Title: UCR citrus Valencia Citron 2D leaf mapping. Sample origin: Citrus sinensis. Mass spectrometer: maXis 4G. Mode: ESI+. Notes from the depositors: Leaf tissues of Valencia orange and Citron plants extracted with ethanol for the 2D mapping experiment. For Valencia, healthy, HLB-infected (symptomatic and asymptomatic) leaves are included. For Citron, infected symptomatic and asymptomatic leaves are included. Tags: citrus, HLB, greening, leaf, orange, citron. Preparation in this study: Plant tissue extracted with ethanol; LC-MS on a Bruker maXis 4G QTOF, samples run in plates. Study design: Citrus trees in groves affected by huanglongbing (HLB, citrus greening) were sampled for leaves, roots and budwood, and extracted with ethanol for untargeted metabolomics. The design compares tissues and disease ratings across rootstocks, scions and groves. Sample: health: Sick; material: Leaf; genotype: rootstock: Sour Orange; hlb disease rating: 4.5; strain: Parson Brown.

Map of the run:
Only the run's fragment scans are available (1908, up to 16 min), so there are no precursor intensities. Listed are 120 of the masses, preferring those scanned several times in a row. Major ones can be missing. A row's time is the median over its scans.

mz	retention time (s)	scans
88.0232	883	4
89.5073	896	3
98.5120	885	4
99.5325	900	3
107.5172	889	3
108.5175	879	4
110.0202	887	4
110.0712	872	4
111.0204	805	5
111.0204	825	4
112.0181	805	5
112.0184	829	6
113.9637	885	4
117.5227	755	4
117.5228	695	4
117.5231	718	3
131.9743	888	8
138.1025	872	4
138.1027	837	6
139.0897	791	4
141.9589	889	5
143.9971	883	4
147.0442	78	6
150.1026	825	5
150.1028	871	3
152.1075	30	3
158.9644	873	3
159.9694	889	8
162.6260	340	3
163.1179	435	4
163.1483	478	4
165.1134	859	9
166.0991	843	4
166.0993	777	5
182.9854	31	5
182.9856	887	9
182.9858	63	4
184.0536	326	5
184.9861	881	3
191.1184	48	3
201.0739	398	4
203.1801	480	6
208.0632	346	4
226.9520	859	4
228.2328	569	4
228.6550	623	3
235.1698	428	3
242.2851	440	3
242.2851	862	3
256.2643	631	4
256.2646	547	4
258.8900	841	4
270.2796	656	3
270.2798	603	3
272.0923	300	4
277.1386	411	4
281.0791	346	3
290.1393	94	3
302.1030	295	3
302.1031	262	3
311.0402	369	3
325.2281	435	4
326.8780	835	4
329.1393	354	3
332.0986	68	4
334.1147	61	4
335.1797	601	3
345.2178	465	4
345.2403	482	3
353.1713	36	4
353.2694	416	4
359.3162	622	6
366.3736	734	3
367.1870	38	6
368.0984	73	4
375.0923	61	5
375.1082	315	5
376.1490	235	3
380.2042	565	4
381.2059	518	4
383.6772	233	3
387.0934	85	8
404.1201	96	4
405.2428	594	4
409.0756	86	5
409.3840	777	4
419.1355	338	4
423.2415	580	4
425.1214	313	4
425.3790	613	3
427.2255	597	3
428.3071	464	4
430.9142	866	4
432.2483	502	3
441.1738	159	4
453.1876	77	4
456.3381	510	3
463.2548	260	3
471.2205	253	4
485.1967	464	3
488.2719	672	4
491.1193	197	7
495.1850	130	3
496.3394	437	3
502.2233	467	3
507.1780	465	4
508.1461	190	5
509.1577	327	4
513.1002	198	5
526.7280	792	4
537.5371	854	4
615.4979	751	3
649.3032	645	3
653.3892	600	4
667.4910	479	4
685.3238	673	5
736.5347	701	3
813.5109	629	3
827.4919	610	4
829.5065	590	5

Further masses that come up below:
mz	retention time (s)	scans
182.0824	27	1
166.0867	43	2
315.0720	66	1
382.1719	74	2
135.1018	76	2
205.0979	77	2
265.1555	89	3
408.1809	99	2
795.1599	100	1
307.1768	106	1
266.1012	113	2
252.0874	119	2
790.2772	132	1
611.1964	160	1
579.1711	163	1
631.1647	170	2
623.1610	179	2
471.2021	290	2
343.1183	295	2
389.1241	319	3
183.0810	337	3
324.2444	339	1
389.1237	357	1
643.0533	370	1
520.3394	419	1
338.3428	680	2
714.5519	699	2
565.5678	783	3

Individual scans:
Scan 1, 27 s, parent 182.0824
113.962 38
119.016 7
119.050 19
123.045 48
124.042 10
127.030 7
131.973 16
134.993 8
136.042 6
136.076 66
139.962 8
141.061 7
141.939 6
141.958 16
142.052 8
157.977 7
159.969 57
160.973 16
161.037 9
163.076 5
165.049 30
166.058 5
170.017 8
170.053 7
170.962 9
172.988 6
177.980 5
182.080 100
[M+H]+ of C9H11NO3, probably Tyrosine, NC(Cc1ccc(O)cc1)C(=O)O.

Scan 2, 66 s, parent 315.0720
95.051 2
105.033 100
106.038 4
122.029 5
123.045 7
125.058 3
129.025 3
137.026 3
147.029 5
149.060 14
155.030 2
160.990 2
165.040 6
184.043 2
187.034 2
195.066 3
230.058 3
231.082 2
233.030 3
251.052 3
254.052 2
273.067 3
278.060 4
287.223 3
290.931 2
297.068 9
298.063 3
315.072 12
[M+H]+ of C13H14O9; best candidate, uncertain: 2-benzoyloxy-3,4,5-trihydroxyhexanedioic acid, O=C(OC(C(=O)O)C(O)C(O)C(O)C(=O)O)c1ccccc1. Confidence 0.59.
Candidates for C13H14O9 [M+H]+, with the chance of each: 2-benzoyloxy-3,4,5-trihydroxyhexanedioic acid, O=C(OC(C(=O)O)C(O)C(O)C(O)C(=O)O)c1ccccc1 (0.59) | not listed (0.41)
Peak formulas, by exact mass: 105.033 = C7H5O+ | 123.045 = C7H7O2+ | 147.029 = C5H7O5+ | 149.060 = C9H9O2+ | 165.040 = C5H9O6+ | 315.072 = precursor

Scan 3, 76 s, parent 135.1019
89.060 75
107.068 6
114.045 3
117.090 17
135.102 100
[M+H]+ of C6H14O3, probably 2-(2-Ethoxyethoxy)ethanol, CCOCCOCCO. Confidence 0.80.
Candidates for C6H14O3 [M+H]+, with the chance of each: 2-(2-Ethoxyethoxy)ethanol, CCOCCOCCO (0.80) | not listed (0.20)
Peak formulas, by exact mass: 89.060 = C4H9O2+ (loss of C2H6O) | 117.090 = C6H13O2+ (loss of H2O) | 135.102 = precursor

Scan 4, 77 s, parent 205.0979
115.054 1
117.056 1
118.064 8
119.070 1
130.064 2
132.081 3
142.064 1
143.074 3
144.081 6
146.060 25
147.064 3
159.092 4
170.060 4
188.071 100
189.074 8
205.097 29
Tryptophan, C11H12N2O2, [M+H]+, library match (level 2). SMILES O=C(O)C(N)Cc1c[nH]c2ccccc12 Alternative with the same formula: O=C(O)CNCc1c[nH]c2ccccc12.
Peak formulas, by exact mass: 118.064 = C8H8N+ (loss of C3H5NO2) | 132.081 = C9H10N+ (loss of C2H3NO2) | 144.081 = C10H10N+ (loss of CH3NO2) | 146.060 = C9H8NO+ (loss of C2H5NO) | 159.092 = C10H11N2+ (loss of CH2O2) | 170.060 = C11H8NO+ (loss of H2O + NH3) | 188.071 = C11H10NO2+ (loss of NH3) | 205.097 = precursor

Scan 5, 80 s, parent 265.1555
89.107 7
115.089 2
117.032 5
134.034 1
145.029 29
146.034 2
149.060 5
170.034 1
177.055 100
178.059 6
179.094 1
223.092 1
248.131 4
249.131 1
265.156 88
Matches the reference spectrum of Feruloylputrescine. Formula C14H20N2O3, ion [M+H]+, structure c1(C=CC(=O)NCCCCN)ccc(O)c(OC)c1.
Peak formulas, by exact mass: 89.107 = C4H13N2+ from *NCCCCN | 117.032 = C8H5O+ | 145.029 = C9H5O2+ | 149.060 = C9H9O2+ from *C=Cc1ccc(O)c(OC)c1 | 177.055 = C10H9O3+ feruloyl acylium | 265.156 = precursor

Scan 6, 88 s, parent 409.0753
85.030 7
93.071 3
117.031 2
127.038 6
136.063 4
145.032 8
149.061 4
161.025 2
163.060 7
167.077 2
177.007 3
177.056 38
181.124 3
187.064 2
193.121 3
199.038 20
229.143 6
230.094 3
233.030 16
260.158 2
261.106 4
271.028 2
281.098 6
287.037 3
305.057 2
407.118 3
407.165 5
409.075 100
[M+Na]+ of C16H18O11, probably O-Feruloylgalactaric acid, COc1cc(C=CC(=O)OC(C(=O)O)C(O)C(O)C(O)C(=O)O)ccc1O. A better scan would help confirm this. Confidence 0.80.
Candidates for C16H18O11 [M+Na]+, with the chance of each: O-Feruloylgalactaric acid, COc1cc(C=CC(=O)OC(C(=O)O)C(O)C(O)C(O)C(=O)O)ccc1O (0.80) | not listed (0.20)
Peak formulas, by exact mass: 85.030 = C4H5O2+ | 93.071 = C7H9+ | 117.031 = C6H6NaO+ | 127.038 = C6H7O3+ | 161.025 = C9H5O3+ | 163.060 = C6H11O5+ | 177.056 = C10H9O3+ feruloyl acylium | 233.030 = C8H9O8+ | 287.037 = C9H12NaO9+ | 409.075 = precursor

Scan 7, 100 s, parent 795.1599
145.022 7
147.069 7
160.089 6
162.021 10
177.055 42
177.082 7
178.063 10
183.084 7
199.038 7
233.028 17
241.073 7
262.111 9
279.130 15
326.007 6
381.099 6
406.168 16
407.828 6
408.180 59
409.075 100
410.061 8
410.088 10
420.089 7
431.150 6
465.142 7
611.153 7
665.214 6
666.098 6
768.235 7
Likely O-Feruloylgalactaric acid, COc1cc(C=CC(=O)OC(C(=O)O)C(O)C(O)C(O)C(=O)O)ccc1O or a close isomer (C16H18O11, [2M+Na]+). This ion alone may not settle the call. Confidence 0.85.
Peak formulas, by exact mass: 177.055 = C10H9O3+ | 241.073 = C11H13O6+

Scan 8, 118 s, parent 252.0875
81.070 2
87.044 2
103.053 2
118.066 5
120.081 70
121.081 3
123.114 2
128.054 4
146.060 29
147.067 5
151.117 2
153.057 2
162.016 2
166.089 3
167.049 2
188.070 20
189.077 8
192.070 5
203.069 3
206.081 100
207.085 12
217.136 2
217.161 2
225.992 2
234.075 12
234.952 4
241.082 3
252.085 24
[M+H]+ of C12H13NO5, probably n-carboxyacetyl-d-phenylalanine, O=C(O)CC(=O)NC(Cc1ccccc1)C(=O)O. Confidence 0.73.
Candidates for C12H13NO5 [M+H]+, with the chance of each: n-carboxyacetyl-d-phenylalanine, O=C(O)CC(=O)NC(Cc1ccccc1)C(=O)O (0.73) | not listed (0.27)
Peak formulas, by exact mass: 118.066 = C8H8N+ | 120.081 = C8H10N+ phenylalanine immonium | 146.060 = C9H8NO+ | 147.067 = C6H11O4+ | 188.070 = C11H10NO2+ (loss of CH2O2 + H2O) | 206.081 = C11H12NO3+ (loss of CH2O2) | 234.075 = C12H12NO4+ (loss of H2O) | 252.085 = precursor

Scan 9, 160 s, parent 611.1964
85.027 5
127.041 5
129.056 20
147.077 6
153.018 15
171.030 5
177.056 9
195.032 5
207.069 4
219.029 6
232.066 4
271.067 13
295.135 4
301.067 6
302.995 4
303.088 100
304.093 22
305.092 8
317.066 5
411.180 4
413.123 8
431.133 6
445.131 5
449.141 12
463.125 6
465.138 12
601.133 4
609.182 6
Tentatively Hesperidin, COc1ccc(C2CC(=O)c3c(O)cc(OC4OC(COC5OC(C)C(O)C(O)C5O)C(O)C(O)C4O)cc3O2)cc1O or a related isomer (C28H34O15, [M+H]+). Confidence 0.64.
Peak formulas, by exact mass: 85.027 = C4H5O2+ | 129.056 = C6H9O3+ | 153.018 = C7H5O4+ | 171.030 = C7H7O5+ | 177.056 = C10H9O3+ | 219.029 = C11H7O5+ | 271.067 = C8H15O10+ | 295.135 = C19H19O3+ | 303.088 = C16H15O6+ | 317.066 = C16H13O7+ | 411.180 = C24H27O6+ | 413.123 = C22H21O8+ | 431.133 = C22H23O9+ | 449.141 = C22H25O10+ | 463.125 = C22H23O11+ | 465.138 = C22H25O11+

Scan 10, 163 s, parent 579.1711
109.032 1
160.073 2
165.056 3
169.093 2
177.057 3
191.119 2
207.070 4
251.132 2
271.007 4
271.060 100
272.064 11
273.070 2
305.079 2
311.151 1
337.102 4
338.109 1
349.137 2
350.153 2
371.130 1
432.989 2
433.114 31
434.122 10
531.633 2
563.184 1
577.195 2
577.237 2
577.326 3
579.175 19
Tentatively Isorhoifolin, CC1OC(OCC2OC(Oc3cc(O)c4c(=O)cc(-c5ccc(O)cc5)oc4c3)C(O)C(O)C2O)C(O)C(O)C1O or a related isomer (C27H30O14, [M+H]+). Confidence 0.65.
Peak formulas, by exact mass: 271.060 = C15H11O5+ | 433.114 = C21H21O10+ | 579.175 = precursor

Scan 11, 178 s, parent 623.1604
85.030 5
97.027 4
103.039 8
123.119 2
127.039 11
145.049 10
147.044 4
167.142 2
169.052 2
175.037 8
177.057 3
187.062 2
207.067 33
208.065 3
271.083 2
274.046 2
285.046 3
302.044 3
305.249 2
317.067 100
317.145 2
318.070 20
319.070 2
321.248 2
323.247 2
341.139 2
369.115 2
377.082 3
Tentatively COc1cc(-c2oc3cc(O)cc(O)c3c(=O)c2OC2OC(COC(=O)CC(C)(O)CC(=O)O)C(O)C(O)C2O)ccc1O or a related isomer (C28H30O16, [M+H]+). Confidence 0.55.
Peak formulas, by exact mass: 85.030 = C4H5O2+ | 103.039 = C4H7O3+ | 127.039 = C6H7O3+ | 145.049 = C6H9O4+ | 207.067 = C11H11O4+ | 317.067 = C16H13O7+

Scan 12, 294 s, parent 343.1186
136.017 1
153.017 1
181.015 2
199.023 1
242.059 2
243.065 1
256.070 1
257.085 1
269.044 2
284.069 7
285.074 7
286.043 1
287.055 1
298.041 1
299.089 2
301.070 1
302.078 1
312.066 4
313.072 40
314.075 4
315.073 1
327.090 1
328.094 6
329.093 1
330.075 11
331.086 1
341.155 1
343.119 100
Level 3: C19H18O6 | [M+H]+ | 6-Demethoxytangeretin or isomer | COc1ccc(-c2cc(=O)c3c(OC)cc(OC)c(OC)c3o2)cc1.
Peak formulas, by exact mass: 153.017 = C7H5O4+ | 199.023 = C8H7O6+ | 243.065 = C14H11O4+ | 285.074 = C16H13O5+ (loss of C3H6O) | 299.089 = C17H15O5+ (loss of C2H4O) | 313.072 = C17H13O6+ (loss of C2H6) | 343.119 = precursor

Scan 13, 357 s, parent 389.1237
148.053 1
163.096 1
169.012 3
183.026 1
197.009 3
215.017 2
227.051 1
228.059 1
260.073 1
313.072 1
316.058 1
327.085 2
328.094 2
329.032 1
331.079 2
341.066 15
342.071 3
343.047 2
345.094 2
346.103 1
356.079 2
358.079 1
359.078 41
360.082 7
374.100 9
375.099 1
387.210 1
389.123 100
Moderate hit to 5-Demethylnobiletin, COc1ccc(-c2cc(=O)c3c(O)c(OC)c(OC)c(OC)c3o2)cc1OC; C20H20O8 as [M+H]+. The formula is firmer than the structure.
Peak formulas, by exact mass: 169.012 = C7H5O5+ | 197.009 = C8H5O6+ | 215.017 = C8H7O7+ | 313.072 = C17H13O6+ (loss of C3H8O2) | 327.085 = C18H15O6+ (loss of C2H6O2) | 331.079 = C17H15O7+ (loss of C3H6O) | 341.066 = C18H13O7+ | 359.078 = C18H15O8+ (loss of C2H6) | 389.123 = precursor

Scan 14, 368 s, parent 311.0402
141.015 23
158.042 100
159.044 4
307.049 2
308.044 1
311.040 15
C14H9ClF2N2O2, seen as [M+H]+; assigned to Diflubenzuron, O=C(NC(=O)c1c(F)cccc1F)Nc1ccc(Cl)cc1. Confidence 0.93. Class: Benzene and substituted derivatives.
Candidates for C14H9ClF2N2O2 [M+H]+, with the chance of each: Diflubenzuron, O=C(NC(=O)c1c(F)cccc1F)Nc1ccc(Cl)cc1 (0.93) | not listed (0.07)

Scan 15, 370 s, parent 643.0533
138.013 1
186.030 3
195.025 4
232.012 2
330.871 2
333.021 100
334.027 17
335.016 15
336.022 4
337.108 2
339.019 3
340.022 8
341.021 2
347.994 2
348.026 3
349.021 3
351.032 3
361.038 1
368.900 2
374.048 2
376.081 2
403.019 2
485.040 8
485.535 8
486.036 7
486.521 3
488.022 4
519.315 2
Comes out with scan 14, and the two masses fit one molecule, C14H9ClF2N2O2, as [M+H]+ there and [2M+Na]+ here. [2M+Na]+ of C14H9ClF2N2O2, probably Diflubenzuron, O=C(NC(=O)c1c(F)cccc1F)Nc1ccc(Cl)cc1. This ion alone may not settle the call. Confidence 0.86.

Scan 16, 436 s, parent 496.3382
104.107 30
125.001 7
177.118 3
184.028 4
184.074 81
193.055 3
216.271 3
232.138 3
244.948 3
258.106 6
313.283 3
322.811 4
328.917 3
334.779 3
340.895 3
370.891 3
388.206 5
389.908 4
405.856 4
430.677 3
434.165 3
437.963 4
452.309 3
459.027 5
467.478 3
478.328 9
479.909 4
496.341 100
[M+H]+ of LPC 16:0, C24H50NO7P (rule-based lipid annotation). The spectrum gives chain length, not branching or attachment site.
Peak formulas, by exact mass: 104.107 = C5H14NO+ | 125.001 = C2H6O4P+ | 184.074 = C5H15NO4P+ | 478.328 = C24H49NO6P+ (loss of H2O) | 496.341 = precursor

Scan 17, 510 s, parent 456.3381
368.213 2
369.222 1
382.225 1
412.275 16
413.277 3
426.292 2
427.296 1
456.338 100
[M]+ of C31H42N3, probably ethyl violet, CCN(CC)c1ccc(C(=C2C=CC(=[N+](CC)CC)C=C2)c2ccc(N(CC)CC)cc2)cc1. Confidence 0.81.
Candidates for C31H42N3 [M]+, with the chance of each: ethyl violet, CCN(CC)c1ccc(C(=C2C=CC(=[N+](CC)CC)C=C2)c2ccc(N(CC)CC)cc2)cc1 (0.81) | not listed (0.19)
Peak formulas, by exact mass: 412.275 = C28H34N3+ (loss of C3H8) | 426.292 = C29H36N3+ (loss of C2H6) | 456.338 = precursor

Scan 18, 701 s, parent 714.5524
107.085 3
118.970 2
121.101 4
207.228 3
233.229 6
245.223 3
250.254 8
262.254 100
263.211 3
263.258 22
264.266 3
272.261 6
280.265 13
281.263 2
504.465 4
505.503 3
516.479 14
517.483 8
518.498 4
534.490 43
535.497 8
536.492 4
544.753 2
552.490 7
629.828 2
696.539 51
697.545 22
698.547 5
A weak lead: HexCer 34:2;O3, C40H75NO9, [M+H]+. Confidence 0.60.
Peak formulas, by exact mass: 121.101 = C9H13+ | 250.254 = C17H32N+ | 262.254 = C18H32N+ | 272.261 = C16H34NO2+ | 280.265 = C18H34NO+ | 516.479 = C34H62NO2+ | 517.483 = C31H65O5+ | 518.498 = C34H64NO2+ | 534.490 = C34H64NO3+ | 696.539 = C40H74NO8+ (loss of H2O)

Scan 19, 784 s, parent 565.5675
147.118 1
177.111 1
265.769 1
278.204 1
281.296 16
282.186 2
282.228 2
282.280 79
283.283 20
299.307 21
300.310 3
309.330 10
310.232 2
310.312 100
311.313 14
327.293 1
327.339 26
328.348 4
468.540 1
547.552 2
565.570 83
Likely N-[2-(hexadecanoylamino)ethyl]octadecanamide, CCCCCCCCCCCCCCCCCC(=O)NCCNC(=O)CCCCCCCCCCCCCCC or a close isomer (C36H72N2O2, [M+H]+). Confidence 0.73.
Peak formulas, by exact mass: 281.296 = C18H37N2+ | 282.280 = C18H36NO+ | 299.307 = C18H39N2O+ | 310.312 = C20H40NO+ | 327.339 = C20H43N2O+ | 565.570 = precursor

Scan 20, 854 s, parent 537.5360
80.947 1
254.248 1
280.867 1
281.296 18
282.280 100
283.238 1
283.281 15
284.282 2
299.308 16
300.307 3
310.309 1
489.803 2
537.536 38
Tentatively N-[2-(hexadecanoylamino)ethyl]hexadecanamide, CCCCCCCCCCCCCCCC(=O)NCCNC(=O)CCCCCCCCCCCCCCC or a related isomer (C34H68N2O2, [M+H]+). Confidence 0.68.
Peak formulas, by exact mass: 281.296 = C18H37N2+ | 282.280 = C18H36NO+ | 299.308 = C18H39N2O+ | 537.536 = precursor

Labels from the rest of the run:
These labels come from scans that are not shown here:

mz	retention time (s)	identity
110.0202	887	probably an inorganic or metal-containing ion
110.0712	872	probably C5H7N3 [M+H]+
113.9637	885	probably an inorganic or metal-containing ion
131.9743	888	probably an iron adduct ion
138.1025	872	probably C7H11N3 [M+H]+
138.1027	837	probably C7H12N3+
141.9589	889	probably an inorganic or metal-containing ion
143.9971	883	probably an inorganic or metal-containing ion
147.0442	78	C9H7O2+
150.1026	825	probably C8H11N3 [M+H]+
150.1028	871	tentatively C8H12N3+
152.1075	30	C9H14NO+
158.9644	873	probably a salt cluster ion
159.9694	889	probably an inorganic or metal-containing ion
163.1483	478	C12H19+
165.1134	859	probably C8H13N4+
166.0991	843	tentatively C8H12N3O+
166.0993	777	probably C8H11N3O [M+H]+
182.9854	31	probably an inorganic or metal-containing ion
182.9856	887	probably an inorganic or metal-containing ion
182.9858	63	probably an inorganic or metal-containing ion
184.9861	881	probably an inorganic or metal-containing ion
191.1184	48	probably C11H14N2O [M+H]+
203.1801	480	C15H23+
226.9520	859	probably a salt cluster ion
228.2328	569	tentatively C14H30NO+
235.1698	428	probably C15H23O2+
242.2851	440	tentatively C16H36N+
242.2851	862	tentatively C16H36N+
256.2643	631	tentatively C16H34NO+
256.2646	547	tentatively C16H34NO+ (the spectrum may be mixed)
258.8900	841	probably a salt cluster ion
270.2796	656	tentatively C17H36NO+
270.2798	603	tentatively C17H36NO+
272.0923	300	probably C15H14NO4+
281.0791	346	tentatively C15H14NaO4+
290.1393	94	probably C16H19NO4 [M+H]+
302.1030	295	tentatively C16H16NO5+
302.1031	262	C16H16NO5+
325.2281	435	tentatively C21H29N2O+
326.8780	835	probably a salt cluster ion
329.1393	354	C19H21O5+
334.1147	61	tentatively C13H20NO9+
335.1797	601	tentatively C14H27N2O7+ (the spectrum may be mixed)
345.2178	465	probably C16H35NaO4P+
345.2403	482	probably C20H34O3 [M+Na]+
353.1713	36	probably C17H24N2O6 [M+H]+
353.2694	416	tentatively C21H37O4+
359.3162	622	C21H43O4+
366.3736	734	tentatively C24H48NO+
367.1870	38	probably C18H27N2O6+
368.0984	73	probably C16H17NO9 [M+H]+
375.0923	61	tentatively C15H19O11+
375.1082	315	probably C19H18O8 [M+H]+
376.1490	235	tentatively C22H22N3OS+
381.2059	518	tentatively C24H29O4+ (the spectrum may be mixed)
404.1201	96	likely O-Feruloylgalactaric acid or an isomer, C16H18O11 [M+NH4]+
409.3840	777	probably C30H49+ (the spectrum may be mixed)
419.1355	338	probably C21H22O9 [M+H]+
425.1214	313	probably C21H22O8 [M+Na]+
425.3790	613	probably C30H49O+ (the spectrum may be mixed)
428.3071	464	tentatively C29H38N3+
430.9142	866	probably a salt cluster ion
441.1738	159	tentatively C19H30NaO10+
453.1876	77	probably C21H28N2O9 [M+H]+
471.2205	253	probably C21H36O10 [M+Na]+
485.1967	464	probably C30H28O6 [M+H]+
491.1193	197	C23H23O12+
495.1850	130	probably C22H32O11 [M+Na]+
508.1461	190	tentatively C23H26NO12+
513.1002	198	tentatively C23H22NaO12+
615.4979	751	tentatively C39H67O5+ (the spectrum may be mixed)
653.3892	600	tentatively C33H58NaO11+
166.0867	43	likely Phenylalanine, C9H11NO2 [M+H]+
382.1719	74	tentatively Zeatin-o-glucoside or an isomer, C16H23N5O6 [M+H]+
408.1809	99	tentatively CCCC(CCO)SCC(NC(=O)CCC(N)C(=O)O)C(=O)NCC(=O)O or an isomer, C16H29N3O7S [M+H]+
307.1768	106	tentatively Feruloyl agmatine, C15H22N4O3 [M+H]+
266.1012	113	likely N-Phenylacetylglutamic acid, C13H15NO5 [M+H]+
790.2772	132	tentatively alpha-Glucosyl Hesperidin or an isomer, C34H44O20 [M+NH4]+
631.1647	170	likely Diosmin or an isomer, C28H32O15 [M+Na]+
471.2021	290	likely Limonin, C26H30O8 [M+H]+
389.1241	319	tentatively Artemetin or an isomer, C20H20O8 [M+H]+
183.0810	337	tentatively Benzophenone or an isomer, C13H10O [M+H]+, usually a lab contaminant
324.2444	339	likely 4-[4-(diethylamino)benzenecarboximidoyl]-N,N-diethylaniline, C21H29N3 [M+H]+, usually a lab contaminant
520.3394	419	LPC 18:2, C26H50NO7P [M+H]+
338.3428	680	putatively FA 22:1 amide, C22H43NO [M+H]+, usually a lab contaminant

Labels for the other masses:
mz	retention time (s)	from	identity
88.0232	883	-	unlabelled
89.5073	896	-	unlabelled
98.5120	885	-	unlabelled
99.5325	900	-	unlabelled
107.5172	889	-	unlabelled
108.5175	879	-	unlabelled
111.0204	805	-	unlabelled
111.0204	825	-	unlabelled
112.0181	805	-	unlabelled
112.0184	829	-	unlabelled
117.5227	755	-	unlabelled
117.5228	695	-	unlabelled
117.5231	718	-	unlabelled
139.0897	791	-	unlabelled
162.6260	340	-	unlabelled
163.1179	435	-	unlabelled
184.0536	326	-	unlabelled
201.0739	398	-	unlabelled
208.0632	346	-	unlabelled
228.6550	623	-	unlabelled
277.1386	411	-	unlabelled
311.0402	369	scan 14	Diflubenzuron, C14H9ClF2N2O2 [M+H]+
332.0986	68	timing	probably [M+NH4]+ of the molecule that gives 315.0720 (C13H14O9)
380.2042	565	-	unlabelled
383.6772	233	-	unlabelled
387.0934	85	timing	probably [M+H]+ of the molecule that gives 409.0756 (likely O-Feruloylgalactaric acid)
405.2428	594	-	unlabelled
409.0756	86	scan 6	likely O-Feruloylgalactaric acid, C16H18O11 [M+Na]+
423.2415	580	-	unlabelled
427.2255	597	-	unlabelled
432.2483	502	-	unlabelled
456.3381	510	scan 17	likely ethyl violet, C31H42N3 [M]+, usually a lab contaminant
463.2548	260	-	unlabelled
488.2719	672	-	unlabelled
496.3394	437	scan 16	LPC 16:0, C24H50NO7P [M+H]+
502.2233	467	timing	probably [M+NH4]+ of the molecule that gives 485.1967 (C30H28O6)
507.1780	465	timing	probably [M+Na]+ of the molecule that gives 485.1967 (C30H28O6)
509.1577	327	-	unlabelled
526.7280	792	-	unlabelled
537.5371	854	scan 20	tentatively N-[2-(hexadecanoylamino)ethyl]hexadecanamide or an isomer, C34H68N2O2 [M+H]+, usually a lab contaminant
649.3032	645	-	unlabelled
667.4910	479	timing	probably [2M+Na]+ of the molecule that gives 345.2403 (C20H34O3)
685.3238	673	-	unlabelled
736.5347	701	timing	probably [M+Na]+ of the molecule that gives 714.5519 (tentatively HexCer 34:2;O3)
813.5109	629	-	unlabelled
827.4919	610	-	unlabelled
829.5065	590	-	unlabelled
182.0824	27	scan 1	likely Tyrosine, C9H11NO3 [M+H]+
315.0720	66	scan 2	tentatively 2-benzoyloxy-3,4,5-trihydroxyhexanedioic acid, C13H14O9 [M+H]+
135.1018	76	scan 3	likely 2-(2-Ethoxyethoxy)ethanol, C6H14O3 [M+H]+, usually a lab contaminant
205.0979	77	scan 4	putatively Tryptophan or an isomer, C11H12N2O2 [M+H]+
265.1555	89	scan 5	putatively Feruloylputrescine, C14H20N2O3 [M+H]+
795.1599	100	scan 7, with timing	probably [2M+Na]+ of the molecule that gives 404.1201 (likely O-Feruloylgalactaric acid or an isomer)
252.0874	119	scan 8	likely n-carboxyacetyl-d-phenylalanine, C12H13NO5 [M+H]+
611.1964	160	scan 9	tentatively Hesperidin or an isomer, C28H34O15 [M+H]+
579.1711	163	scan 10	tentatively Isorhoifolin or an isomer, C27H30O14 [M+H]+
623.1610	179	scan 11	tentatively COc1cc(-c2oc3cc(O)cc(O)c3c(=O)c2OC2OC(COC(=O)CC(C)(O)CC(=O)O)C(O)C(O)C2O)ccc1O or an isomer, C28H30O16 [M+H]+
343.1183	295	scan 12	tentatively 6-Demethoxytangeretin or an isomer, C19H18O6 [M+H]+
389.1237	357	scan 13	tentatively 5-Demethylnobiletin or an isomer, C20H20O8 [M+H]+
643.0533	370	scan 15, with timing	probably [2M+Na]+ of the molecule that gives 311.0402 (Diflubenzuron)
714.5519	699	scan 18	tentatively HexCer 34:2;O3, C40H75NO9 [M+H]+
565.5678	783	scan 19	likely N-[2-(hexadecanoylamino)ethyl]octadecanamide or an isomer, C36H72N2O2 [M+H]+, usually a lab contaminant

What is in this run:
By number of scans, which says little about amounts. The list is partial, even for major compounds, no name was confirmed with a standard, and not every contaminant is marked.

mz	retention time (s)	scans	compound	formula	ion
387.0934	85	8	likely O-Feruloylgalactaric acid	C16H18O11	probably [M+H]+
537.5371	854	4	tentatively N-[2-(hexadecanoylamino)ethyl]hexadecanamide or an isomer, usually a lab contaminant	C34H68N2O2	[M+H]+
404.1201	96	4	likely O-Feruloylgalactaric acid or an isomer	C16H18O11	[M+NH4]+
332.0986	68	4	tentatively 2-benzoyloxy-3,4,5-trihydroxyhexanedioic acid	C13H14O9	probably [M+NH4]+
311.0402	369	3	Diflubenzuron	C14H9ClF2N2O2	[M+H]+
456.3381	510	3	likely ethyl violet, usually a lab contaminant	C31H42N3	[M]+
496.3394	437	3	LPC 16:0	C24H50NO7P	[M+H]+
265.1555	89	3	putatively Feruloylputrescine	C14H20N2O3	[M+H]+
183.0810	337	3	tentatively Benzophenone or an isomer, usually a lab contaminant	C13H10O	[M+H]+
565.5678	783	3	likely N-[2-(hexadecanoylamino)ethyl]octadecanamide or an isomer, usually a lab contaminant	C36H72N2O2	[M+H]+
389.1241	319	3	tentatively Artemetin or an isomer	C20H20O8	[M+H]+
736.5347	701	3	tentatively HexCer 34:2;O3	C40H75NO9	probably [M+Na]+
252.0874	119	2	likely n-carboxyacetyl-d-phenylalanine	C12H13NO5	[M+H]+
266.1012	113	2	likely N-Phenylacetylglutamic acid	C13H15NO5	[M+H]+
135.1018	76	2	likely 2-(2-Ethoxyethoxy)ethanol, usually a lab contaminant	C6H14O3	[M+H]+
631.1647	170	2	likely Diosmin or an isomer	C28H32O15	[M+Na]+
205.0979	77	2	putatively Tryptophan or an isomer	C11H12N2O2	[M+H]+
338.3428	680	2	putatively FA 22:1 amide, usually a lab contaminant	C22H43NO	[M+H]+
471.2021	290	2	likely Limonin	C26H30O8	[M+H]+
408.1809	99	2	tentatively CCCC(CCO)SCC(NC(=O)CCC(N)C(=O)O)C(=O)NCC(=O)O or an isomer	C16H29N3O7S	[M+H]+
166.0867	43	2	likely Phenylalanine	C9H11NO2	[M+H]+
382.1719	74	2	tentatively Zeatin-o-glucoside or an isomer	C16H23N5O6	[M+H]+
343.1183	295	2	tentatively 6-Demethoxytangeretin or an isomer	C19H18O6	[M+H]+
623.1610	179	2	tentatively COc1cc(-c2oc3cc(O)cc(O)c3c(=O)c2OC2OC(COC(=O)CC(C)(O)CC(=O)O)C(O)C(O)C2O)ccc1O or an isomer	C28H30O16	[M+H]+
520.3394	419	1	LPC 18:2	C26H50NO7P	[M+H]+
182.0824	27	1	likely Tyrosine	C9H11NO3	[M+H]+
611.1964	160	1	tentatively Hesperidin or an isomer	C28H34O15	[M+H]+
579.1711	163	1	tentatively Isorhoifolin or an isomer	C27H30O14	[M+H]+
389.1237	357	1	tentatively 5-Demethylnobiletin or an isomer	C20H20O8	[M+H]+
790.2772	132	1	tentatively alpha-Glucosyl Hesperidin or an isomer	C34H44O20	[M+NH4]+
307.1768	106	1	tentatively Feruloyl agmatine	C15H22N4O3	[M+H]+
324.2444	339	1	likely 4-[4-(diethylamino)benzenecarboximidoyl]-N,N-diethylaniline, usually a lab contaminant	C21H29N3	[M+H]+